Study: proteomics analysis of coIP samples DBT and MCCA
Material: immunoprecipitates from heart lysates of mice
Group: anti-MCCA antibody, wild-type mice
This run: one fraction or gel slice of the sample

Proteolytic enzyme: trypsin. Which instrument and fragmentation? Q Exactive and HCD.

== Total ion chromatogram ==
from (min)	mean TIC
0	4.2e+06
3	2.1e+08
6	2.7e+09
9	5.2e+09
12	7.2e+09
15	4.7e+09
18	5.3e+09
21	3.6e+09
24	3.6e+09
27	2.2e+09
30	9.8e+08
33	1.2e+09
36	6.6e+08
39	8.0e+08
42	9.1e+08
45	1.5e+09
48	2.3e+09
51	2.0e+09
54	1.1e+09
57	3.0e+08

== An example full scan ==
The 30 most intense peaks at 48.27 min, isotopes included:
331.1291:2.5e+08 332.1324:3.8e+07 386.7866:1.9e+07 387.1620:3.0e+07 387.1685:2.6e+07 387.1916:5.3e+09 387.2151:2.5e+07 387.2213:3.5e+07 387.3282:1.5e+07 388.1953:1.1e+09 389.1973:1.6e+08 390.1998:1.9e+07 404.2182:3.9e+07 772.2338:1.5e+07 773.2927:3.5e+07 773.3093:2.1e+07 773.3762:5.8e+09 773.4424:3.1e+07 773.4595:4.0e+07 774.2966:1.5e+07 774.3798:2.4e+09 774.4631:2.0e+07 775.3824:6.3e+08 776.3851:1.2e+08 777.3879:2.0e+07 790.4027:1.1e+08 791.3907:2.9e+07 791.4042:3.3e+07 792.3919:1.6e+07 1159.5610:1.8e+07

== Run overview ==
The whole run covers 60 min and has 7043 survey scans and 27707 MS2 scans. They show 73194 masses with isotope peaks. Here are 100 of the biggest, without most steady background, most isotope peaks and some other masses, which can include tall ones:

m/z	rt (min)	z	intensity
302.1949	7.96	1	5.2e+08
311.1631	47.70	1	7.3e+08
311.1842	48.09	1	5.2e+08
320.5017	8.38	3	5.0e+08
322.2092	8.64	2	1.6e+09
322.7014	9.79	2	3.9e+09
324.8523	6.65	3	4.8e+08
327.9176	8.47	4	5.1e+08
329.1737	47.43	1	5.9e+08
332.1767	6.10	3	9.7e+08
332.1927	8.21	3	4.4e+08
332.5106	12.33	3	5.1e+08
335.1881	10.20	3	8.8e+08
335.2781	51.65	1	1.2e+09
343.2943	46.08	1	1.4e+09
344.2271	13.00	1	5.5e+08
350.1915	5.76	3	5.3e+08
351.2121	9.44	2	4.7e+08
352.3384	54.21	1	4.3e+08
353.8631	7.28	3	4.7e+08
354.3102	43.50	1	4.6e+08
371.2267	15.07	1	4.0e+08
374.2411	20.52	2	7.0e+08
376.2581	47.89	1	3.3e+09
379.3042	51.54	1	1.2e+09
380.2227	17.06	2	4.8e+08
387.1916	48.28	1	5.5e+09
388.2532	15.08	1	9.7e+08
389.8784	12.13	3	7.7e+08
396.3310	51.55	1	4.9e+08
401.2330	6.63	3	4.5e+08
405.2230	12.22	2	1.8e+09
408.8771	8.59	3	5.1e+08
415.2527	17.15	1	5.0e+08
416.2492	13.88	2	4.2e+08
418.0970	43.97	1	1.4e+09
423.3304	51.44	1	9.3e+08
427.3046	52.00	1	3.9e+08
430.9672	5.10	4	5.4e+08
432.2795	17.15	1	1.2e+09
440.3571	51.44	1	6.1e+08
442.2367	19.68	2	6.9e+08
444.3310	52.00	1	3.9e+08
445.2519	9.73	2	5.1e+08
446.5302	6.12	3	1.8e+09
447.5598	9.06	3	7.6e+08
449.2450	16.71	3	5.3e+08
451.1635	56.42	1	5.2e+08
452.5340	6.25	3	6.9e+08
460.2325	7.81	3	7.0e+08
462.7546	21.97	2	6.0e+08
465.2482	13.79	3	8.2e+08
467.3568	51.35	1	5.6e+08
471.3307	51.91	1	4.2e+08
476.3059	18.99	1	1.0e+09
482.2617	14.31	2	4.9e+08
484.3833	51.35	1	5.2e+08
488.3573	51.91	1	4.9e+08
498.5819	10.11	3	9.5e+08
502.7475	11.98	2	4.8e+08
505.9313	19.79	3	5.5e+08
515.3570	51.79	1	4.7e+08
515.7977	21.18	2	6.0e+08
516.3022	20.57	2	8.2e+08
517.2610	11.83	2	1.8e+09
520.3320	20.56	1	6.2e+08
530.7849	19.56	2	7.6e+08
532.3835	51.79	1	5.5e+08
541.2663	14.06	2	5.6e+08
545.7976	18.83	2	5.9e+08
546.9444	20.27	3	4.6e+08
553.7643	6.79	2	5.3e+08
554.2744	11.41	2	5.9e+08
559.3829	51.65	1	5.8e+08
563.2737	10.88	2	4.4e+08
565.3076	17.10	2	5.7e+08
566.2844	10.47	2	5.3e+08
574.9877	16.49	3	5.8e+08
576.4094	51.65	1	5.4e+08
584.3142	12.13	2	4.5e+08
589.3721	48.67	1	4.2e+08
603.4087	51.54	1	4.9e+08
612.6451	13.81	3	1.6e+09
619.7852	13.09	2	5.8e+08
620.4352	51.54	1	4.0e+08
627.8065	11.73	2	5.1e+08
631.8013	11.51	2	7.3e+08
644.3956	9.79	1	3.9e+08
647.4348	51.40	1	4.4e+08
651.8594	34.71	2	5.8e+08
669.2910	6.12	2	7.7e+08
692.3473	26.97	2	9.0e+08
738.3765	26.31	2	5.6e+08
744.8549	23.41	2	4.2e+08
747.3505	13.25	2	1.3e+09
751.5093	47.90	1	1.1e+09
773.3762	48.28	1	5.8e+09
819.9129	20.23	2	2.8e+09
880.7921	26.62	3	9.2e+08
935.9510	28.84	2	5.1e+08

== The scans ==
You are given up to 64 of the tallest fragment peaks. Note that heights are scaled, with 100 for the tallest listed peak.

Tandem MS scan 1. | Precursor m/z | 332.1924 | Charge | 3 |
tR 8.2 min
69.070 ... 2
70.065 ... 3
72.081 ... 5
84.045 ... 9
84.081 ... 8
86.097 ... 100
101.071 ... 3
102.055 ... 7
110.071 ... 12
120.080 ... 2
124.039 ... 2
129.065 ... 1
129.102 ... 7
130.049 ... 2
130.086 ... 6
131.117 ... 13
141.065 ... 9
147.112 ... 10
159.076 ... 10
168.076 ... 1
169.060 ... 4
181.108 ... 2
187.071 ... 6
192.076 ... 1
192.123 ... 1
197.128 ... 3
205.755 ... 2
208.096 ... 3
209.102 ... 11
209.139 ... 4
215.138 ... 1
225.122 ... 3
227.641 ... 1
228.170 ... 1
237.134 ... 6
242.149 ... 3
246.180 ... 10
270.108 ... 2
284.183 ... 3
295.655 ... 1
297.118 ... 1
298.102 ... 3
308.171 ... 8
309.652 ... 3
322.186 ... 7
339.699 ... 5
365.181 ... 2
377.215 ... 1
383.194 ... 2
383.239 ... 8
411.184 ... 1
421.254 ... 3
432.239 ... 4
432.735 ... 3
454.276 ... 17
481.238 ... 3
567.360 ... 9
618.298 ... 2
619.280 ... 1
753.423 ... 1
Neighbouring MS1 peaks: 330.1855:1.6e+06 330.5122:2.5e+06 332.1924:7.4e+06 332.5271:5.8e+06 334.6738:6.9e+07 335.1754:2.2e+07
Identified fragments: {"immonium V": 72.08, "immonium E-H2O": 84.05, "immonium K-NH3": 84.08, "immonium L/I": 86.10, "immonium Q": 101.07, "immonium E": 102.06, "immonium H": 110.07, "y1-H2O": 129.10, "y1-NH3": 130.09, "y1": 147.11, "int(GE-CO)": 159.08, "int(GE-H2O)": 169.06, "int(AH-CO)": 181.11, "int(GE)": 187.07, "y3^2+": 192.12, "int(AH)": 209.10, "int(HV-CO)": 209.14, "b2-NH3": 225.12, "y4^2+": 227.64, "y2-H2O": 228.17, "int(HV)": 237.13, "b2": 242.15, "y2": 246.18, "y5^2+": 284.18, "int(AHV)": 308.17, "int(IAH)": 322.19, "y6-H2O^2+": 339.70, "y7^2+": 377.22, "y3": 383.24, "b4-NH3": 411.18, "int(IAHV)": 421.25, "y8-H2O^2+": 432.24, "y8-NH3^2+": 432.74, "y4": 454.28, "y5": 567.36, "y7": 753.42}
Possible identities: {"LQGEIAHVK": 0.99}
From: Keratin, type II cytoskeletal 2 epidermal (KRT2, P35908, Homo sapiens) (or a close relative), a common contaminant

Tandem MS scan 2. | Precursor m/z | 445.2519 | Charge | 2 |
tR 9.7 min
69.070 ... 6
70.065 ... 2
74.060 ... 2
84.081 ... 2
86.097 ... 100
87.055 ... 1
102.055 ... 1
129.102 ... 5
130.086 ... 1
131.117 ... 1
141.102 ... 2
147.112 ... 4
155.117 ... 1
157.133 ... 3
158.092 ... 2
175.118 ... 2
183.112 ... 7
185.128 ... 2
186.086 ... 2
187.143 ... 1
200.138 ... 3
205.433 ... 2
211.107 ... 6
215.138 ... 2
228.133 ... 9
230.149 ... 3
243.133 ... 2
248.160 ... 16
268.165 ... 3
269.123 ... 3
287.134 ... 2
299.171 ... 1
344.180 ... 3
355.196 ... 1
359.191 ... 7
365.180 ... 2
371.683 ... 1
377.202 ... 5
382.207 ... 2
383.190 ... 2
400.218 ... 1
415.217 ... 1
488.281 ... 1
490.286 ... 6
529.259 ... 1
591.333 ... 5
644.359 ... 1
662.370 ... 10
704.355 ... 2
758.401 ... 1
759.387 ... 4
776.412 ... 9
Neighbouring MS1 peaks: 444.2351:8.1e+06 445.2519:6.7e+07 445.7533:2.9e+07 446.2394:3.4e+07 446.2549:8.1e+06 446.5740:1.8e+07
Identified fragments: {"immonium T": 74.06, "immonium K-NH3": 84.08, "immonium L/I": 86.10, "immonium N": 87.06, "immonium E": 102.06, "y1-H2O": 129.10, "y1-NH3": 130.09, "y1": 147.11, "int(NA-CO)": 158.09, "int(NA)": 186.09, "int(TL-CO)": 187.14, "a2": 200.14, "b2-NH3": 211.11, "int(TL)": 215.14, "b2": 228.13, "y2-H2O": 230.15, "int(LE)": 243.13, "y2": 248.16, "int(NAT-H2O)": 269.12, "int(NAT)": 287.13, "b3": 299.17, "int(TLE)": 344.18, "y3-H2O": 359.19, "y3": 377.20, "b4-H2O": 382.21, "b4-NH3": 383.19, "b4": 400.22, "int(ATLE)": 415.22, "y4": 490.29, "y5": 591.33, "y6-H2O": 644.36, "y6": 662.37, "y7-H2O": 758.40, "y7-NH3": 759.39, "y7": 776.41}
Possible identities: {"INATLETK": 0.99}
From: Myosin-6 (Myh6, Q02566) (or a close relative)

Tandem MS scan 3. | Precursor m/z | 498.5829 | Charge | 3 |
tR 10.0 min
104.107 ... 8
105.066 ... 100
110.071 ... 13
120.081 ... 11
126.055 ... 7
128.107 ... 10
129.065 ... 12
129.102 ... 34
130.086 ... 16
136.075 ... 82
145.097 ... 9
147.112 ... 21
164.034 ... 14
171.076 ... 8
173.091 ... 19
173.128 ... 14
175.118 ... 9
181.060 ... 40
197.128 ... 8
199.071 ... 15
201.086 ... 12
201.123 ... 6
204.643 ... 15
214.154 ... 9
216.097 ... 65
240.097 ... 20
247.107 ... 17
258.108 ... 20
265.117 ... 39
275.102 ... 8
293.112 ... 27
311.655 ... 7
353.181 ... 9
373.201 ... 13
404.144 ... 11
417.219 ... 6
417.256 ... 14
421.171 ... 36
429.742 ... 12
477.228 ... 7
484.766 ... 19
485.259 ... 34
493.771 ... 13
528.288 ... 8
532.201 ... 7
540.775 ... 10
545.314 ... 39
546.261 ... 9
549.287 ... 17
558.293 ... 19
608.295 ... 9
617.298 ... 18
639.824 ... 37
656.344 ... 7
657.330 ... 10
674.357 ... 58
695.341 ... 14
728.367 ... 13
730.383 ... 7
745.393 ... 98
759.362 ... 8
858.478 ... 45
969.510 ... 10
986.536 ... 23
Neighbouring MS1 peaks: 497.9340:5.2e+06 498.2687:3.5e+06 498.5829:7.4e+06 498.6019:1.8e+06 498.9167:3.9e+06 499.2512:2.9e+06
Identified fragments: {"y1-H2O": 129.10, "y1-NH3": 130.09, "immonium Y": 136.08, "y1": 147.11, "int(AE-CO)": 173.09, "b2-NH3": 199.07, "int(AE)": 201.09, "b2": 216.10, "int(EQ-H2O)": 240.10, "int(EQ)": 258.11, "int(YE-CO)": 265.12, "int(YE-H2O)": 275.10, "int(YE)": 293.11, "y6^2+": 373.20, "y3": 417.26, "int(QYE)": 421.17, "y7^2+": 429.74, "y8-H2O^2+": 484.77, "y8-NH3^2+": 485.26, "y8^2+": 493.77, "y4-NH3": 528.29, "y4": 545.31, "y9-H2O^2+": 549.29, "y9^2+": 558.29, "y10^2+": 639.82, "y5-H2O": 656.34, "y5-NH3": 657.33, "y5": 674.36, "y11-NH3^2+": 695.34, "y6-NH3": 728.37, "y6": 745.39, "y7": 858.48, "y8-NH3": 969.51, "y8": 986.54}
Possible identities: {"SQYEQLAEQNRK": 0.99}
From: Keratin, type I cytoskeletal 10 (KRT10, P13645, Homo sapiens) (or a close relative), a common contaminant

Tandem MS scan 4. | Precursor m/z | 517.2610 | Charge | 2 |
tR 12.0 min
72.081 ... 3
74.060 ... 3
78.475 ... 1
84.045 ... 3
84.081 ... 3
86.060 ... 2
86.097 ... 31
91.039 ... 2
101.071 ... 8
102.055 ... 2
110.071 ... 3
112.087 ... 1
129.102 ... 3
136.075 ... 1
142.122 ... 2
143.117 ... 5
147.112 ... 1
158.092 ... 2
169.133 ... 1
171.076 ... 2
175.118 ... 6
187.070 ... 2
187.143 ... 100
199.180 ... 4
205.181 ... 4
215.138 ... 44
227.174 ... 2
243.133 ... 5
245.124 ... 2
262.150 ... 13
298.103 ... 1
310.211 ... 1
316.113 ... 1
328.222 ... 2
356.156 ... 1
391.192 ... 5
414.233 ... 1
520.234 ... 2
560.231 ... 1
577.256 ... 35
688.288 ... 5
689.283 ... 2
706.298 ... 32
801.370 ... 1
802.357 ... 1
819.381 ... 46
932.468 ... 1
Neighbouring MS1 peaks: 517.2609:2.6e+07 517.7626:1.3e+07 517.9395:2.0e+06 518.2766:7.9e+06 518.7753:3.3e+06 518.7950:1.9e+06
Identified fragments: {"a1": 74.06, "immonium E-H2O": 84.05, "immonium L/I": 86.10, "immonium E": 102.06, "immonium R-NH3": 112.09, "y1-NH3": 158.09, "y1": 175.12, "int(EG)": 187.07, "a2": 187.14, "int(LL-CO)": 199.18, "b2": 215.14, "int(LL)": 227.17, "int(LE)": 243.13, "y2-NH3": 245.12, "y2": 262.15, "int(EGE-H2O)": 298.10, "b3-H2O": 310.21, "int(EGE)": 316.11, "b3": 328.22, "y3": 391.19, "y4": 520.23, "y5-NH3": 560.23, "y5": 577.26, "y6-H2O": 688.29, "y6": 706.30, "y7-H2O": 801.37, "y7-NH3": 802.36, "y7": 819.38, "y8": 932.47}
Possible identities: {"TLLEGEESR": 0.99}
From: Keratin, type II cytoskeletal 1 (KRT1, P04264, Homo sapiens) (or a close relative), a common contaminant

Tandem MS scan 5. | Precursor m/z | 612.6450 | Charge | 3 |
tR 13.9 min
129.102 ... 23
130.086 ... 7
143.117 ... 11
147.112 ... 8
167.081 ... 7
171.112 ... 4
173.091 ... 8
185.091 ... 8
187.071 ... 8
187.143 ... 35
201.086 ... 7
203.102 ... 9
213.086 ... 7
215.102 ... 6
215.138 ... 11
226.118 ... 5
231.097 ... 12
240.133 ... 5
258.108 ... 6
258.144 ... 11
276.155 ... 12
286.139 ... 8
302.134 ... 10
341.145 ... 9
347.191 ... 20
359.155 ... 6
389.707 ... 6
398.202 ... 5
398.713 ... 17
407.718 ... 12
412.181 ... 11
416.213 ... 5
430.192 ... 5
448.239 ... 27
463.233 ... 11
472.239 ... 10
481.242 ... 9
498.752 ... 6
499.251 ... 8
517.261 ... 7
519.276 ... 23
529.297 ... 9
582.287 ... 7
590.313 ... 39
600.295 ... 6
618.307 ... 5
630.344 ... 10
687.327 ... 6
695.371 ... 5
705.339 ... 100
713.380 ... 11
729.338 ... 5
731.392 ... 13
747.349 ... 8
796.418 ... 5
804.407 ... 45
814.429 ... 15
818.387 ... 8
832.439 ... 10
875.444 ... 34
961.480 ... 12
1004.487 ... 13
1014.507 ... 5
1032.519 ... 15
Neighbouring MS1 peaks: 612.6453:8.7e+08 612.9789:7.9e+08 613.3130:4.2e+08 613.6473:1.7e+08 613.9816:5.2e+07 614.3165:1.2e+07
Identified fragments: {"y1-H2O": 129.10, "y1-NH3": 130.09, "int(AV-CO)": 143.12, "y1": 147.11, "int(AV)": 171.11, "int(AT)": 173.09, "int(TT-H2O)": 185.09, "int(GE)": 187.07, "a2": 187.14, "int(EA)": 201.09, "int(TT)": 203.10, "int(ET-H2O)": 213.09, "int(VD)": 215.10, "b2": 215.14, "int(ET)": 231.10, "int(DAA)": 258.11, "y2-H2O": 258.14, "y2": 276.16, "int(AVD)": 286.14, "int(TEA)": 302.13, "y3": 347.19, "int(DAAT)": 359.16, "b8-H2O^2+": 407.72, "int(KGET)": 416.21, "y4": 448.24, "b9-H2O^2+": 472.24, "b9^2+": 481.24, "y5": 519.28, "b5": 529.30, "y6": 590.31, "b6": 630.34, "y7-H2O": 687.33, "y7": 705.34, "b7-H2O": 713.38, "b7": 731.39, "y15^2+": 747.35, "y8": 804.41, "b8-H2O": 814.43, "b8": 832.44, "y9": 875.44, "b9": 961.48, "y10": 1004.49, "b10-H2O": 1014.51, "b10": 1032.52}
Possible identities: {"TLKGETTTEAVDAATAEK": 0.99}
From: Immunoglobulin G-binding protein G (spg, P06654, Streptococcus sp.), a common contaminant

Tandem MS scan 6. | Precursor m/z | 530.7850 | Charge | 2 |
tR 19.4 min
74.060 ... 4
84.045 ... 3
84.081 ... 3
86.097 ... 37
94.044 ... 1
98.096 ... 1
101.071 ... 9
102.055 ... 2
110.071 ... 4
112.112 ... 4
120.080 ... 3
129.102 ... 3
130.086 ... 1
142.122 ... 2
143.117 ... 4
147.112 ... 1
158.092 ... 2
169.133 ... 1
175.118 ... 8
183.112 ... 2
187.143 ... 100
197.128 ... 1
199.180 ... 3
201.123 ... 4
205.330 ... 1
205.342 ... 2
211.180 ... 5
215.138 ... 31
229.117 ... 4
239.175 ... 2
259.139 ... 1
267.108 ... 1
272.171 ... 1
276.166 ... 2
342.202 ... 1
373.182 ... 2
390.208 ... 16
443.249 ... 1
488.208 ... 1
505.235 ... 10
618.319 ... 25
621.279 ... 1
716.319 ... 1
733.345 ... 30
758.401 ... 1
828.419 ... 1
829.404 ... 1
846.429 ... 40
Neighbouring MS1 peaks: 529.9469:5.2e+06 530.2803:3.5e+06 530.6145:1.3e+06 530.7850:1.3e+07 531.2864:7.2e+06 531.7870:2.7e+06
Identified fragments: {"a1": 74.06, "immonium L/I": 86.10, "y1-NH3": 158.09, "y1": 175.12, "a2": 187.14, "b2-H2O": 197.13, "int(LD-CO)": 201.12, "b2": 215.14, "int(LD)": 229.12, "y2-NH3": 259.14, "y2": 276.17, "int(LLD)": 342.20, "y3-NH3": 373.18, "y3": 390.21, "b4": 443.25, "y4-NH3": 488.21, "y4": 505.24, "y5": 618.32, "y6-NH3": 716.32, "y6": 733.35, "y7-H2O": 828.42, "y7-NH3": 829.40, "y7": 846.43}
Possible identities: {"TLLDIDNTR": 0.99}
From: Keratin, type I cytoskeletal 9 (KRT9, P35527, Homo sapiens) (or a close relative), a common contaminant

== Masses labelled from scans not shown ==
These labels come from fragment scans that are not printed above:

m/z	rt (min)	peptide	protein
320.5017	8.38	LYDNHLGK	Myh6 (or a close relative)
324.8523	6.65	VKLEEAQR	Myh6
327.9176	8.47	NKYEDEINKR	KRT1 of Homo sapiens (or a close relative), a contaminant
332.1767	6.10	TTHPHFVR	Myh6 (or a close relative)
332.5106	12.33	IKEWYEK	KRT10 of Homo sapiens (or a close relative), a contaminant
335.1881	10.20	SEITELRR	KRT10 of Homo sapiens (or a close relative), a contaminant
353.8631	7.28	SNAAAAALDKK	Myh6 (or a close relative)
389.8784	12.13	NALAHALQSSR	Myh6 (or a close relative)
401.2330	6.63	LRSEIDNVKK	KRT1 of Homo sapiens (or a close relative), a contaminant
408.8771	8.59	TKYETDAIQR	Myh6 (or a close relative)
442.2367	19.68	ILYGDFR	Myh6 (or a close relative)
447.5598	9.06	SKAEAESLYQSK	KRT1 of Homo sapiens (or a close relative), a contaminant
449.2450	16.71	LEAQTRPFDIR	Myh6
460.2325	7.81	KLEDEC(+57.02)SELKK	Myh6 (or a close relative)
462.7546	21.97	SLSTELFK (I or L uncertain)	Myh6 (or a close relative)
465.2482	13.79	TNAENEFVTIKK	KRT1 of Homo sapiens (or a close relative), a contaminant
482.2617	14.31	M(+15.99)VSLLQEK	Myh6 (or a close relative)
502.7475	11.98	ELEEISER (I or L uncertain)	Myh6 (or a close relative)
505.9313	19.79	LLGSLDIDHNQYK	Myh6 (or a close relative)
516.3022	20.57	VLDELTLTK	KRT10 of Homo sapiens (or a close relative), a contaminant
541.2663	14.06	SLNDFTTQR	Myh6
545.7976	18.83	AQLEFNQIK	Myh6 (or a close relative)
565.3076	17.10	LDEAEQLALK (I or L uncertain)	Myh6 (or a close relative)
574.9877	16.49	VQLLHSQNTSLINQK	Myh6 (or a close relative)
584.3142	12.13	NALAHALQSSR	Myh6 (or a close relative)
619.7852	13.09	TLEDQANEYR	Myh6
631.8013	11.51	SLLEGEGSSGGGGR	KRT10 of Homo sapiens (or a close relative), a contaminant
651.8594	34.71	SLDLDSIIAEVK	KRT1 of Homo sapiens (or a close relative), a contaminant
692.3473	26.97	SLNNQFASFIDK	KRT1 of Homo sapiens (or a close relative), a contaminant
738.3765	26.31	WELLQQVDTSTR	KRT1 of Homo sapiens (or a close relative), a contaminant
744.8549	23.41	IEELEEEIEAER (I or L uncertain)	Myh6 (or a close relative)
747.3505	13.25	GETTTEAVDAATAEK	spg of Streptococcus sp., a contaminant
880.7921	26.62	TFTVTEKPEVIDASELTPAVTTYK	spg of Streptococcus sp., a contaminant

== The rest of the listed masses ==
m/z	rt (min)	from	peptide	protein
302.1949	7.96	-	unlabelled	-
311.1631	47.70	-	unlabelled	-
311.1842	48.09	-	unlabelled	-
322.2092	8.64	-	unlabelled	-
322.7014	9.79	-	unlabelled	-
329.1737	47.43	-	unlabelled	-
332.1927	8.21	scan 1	LQGEIAHVK	KRT2 of Homo sapiens (or a close relative), a contaminant
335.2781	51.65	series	probably an ethoxylated polymer, in a series with steps of C2H4O	-
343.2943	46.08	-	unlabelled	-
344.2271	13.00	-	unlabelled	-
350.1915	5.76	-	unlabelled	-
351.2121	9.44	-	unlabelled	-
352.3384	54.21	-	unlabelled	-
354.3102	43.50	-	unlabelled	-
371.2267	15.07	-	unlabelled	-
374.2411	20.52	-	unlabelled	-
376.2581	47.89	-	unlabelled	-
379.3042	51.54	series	probably an ethoxylated polymer, in a series with steps of C2H4O	-
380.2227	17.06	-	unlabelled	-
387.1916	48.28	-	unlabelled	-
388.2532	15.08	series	probably an ethoxylated polymer, in a series with steps of C2H4O	-
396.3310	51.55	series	probably an ethoxylated polymer, in a series with steps of C2H4O	-
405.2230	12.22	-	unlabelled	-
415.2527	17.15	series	probably an ethoxylated polymer, in a series with steps of C2H4O	-
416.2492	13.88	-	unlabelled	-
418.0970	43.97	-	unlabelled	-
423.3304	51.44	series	probably an ethoxylated polymer, in a series with steps of C2H4O	-
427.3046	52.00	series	probably an ethoxylated polymer, in a series with steps of C2H4O	-
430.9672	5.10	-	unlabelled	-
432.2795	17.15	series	probably an ethoxylated polymer, in a series with steps of C2H4O	-
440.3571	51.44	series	probably an ethoxylated polymer, in a series with steps of C2H4O	-
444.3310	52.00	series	probably an ethoxylated polymer, in a series with steps of C2H4O	-
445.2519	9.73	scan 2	INATLETK	Myh6 (or a close relative)
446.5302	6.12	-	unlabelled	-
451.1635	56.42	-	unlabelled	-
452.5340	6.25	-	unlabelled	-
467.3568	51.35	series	probably an ethoxylated polymer, in a series with steps of C2H4O	-
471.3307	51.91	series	probably an ethoxylated polymer, in a series with steps of C2H4O	-
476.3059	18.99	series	probably an ethoxylated polymer, in a series with steps of C2H4O	-
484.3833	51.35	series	probably an ethoxylated polymer, in a series with steps of C2H4O	-
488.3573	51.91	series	probably an ethoxylated polymer, in a series with steps of C2H4O	-
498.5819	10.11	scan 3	SQYEQLAEQNRK	KRT10 of Homo sapiens (or a close relative), a contaminant
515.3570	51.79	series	probably an ethoxylated polymer, in a series with steps of C2H4O	-
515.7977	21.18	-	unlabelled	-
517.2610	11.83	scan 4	TLLEGEESR	KRT1 of Homo sapiens (or a close relative), a contaminant
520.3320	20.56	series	probably an ethoxylated polymer, in a series with steps of C2H4O	-
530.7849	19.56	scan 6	TLLDIDNTR	KRT9 of Homo sapiens (or a close relative), a contaminant
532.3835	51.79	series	probably an ethoxylated polymer, in a series with steps of C2H4O	-
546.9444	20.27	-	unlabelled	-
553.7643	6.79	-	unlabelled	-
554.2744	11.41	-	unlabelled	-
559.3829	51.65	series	probably an ethoxylated polymer, in a series with steps of C2H4O	-
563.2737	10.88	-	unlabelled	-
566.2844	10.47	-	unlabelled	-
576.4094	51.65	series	probably an ethoxylated polymer, in a series with steps of C2H4O	-
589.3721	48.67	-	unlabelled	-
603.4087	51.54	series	probably an ethoxylated polymer, in a series with steps of C2H4O	-
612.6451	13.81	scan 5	TLKGETTTEAVDAATAEK	spg of Streptococcus sp., a contaminant
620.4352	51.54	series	probably an ethoxylated polymer, in a series with steps of C2H4O	-
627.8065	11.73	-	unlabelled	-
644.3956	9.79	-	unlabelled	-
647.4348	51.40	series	probably an ethoxylated polymer, in a series with steps of C2H4O	-
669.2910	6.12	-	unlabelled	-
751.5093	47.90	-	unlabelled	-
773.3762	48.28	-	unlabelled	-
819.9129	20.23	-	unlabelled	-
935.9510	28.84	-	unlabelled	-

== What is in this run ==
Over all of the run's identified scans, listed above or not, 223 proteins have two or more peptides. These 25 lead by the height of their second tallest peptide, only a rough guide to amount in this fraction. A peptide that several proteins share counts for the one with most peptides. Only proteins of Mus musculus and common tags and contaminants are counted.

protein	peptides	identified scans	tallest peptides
Keratin, type II cytoskeletal 1 (KRT1, P04264, Homo sapiens), a common contaminant	73	295	1.8e+09 1.3e+09 1.2e+09
Immunoglobulin G-binding protein G (spg, P06654, Streptococcus sp.), a common contaminant	37	140	1.6e+09 1.3e+09 9.2e+08
Keratin, type I cytoskeletal 10 (KRT10, P13645, Homo sapiens), a common contaminant	51	160	1.4e+09 9.8e+08 9.5e+08
Myosin-6 (Myh6, Q02566)	204	830	9.7e+08 7.7e+08 7.0e+08
Keratin, type II cytoskeletal 2 epidermal (KRT2, P35908, Homo sapiens), a common contaminant	49	128	6.2e+08 4.4e+08 4.4e+08
Keratin, type I cytoskeletal 9 (KRT9, P35527, Homo sapiens), a common contaminant	48	139	7.6e+08 3.5e+08 2.9e+08
Titin (Ttn, A2ASS6)	1645	3081	2.6e+08 2.6e+08 2.4e+08
ADP/ATP translocase 1 (Slc25a4, P48962)	22	36	2.1e+08 2.0e+08 1.0e+08
Collagen alpha-1(IV) chain (Col4a1, P02463)	14	28	2.2e+08 1.9e+08 1.5e+08
Collagen alpha-1(III) chain (Col3a1, P08121)	31	54	2.4e+08 1.8e+08 1.3e+08
Albumin (ALB, P02769, Bos taurus), a common contaminant	44	87	2.7e+08 1.7e+08 1.6e+08
Myosin-9 (Myh9, Q8VDD5)	152	293	1.7e+08 1.5e+08 1.5e+08
Basement membrane-specific heparan sulfate proteoglycan core protein (Hspg2, Q05793)	148	308	2.1e+08 1.3e+08 1.2e+08
Laminin subunit alpha-2 (Lama2, Q60675)	112	194	2.0e+08 1.2e+08 1.1e+08
Methylcrotonoyl-CoA carboxylase subunit alpha, mitochondrial (Mccc1, Q99MR8)	41	90	1.2e+08 1.2e+08 1.0e+08
Plectin (Plec, Q9QXS1)	276	426	2.0e+08 1.1e+08 9.8e+07
Collagen alpha-2(IV) chain (Col4a2, P08122)	26	45	1.3e+08 1.1e+08 8.7e+07
Spectrin alpha chain, non-erythrocytic 1 (Sptan1, P16546)	163	286	1.2e+08 9.9e+07 8.6e+07
Desmoplakin (Dsp, E9Q557)	174	263	1.2e+08 9.3e+07 8.6e+07
Trypsin (P00761, Sus scrofa), a common contaminant	11	42	5.3e+09 8.9e+07 4.8e+07
Keratin, type I cytoskeletal 14 (KRT14, P02533, Homo sapiens), a common contaminant	28	41	1.2e+08 8.6e+07 8.6e+07
Keratin, type II cytoskeletal 5 (KRT5, P13647, Homo sapiens), a common contaminant	21	27	8.5e+07 8.0e+07 6.7e+07
Laminin subunit gamma-1 (Lamc1, P02468)	57	96	1.4e+08 7.8e+07 6.8e+07
Collagen alpha-1(I) chain (Col1a1, P11087)	29	48	1.2e+08 7.2e+07 6.5e+07
Desmin (Des, P31001)	26	34	1.0e+08 6.9e+07 4.7e+07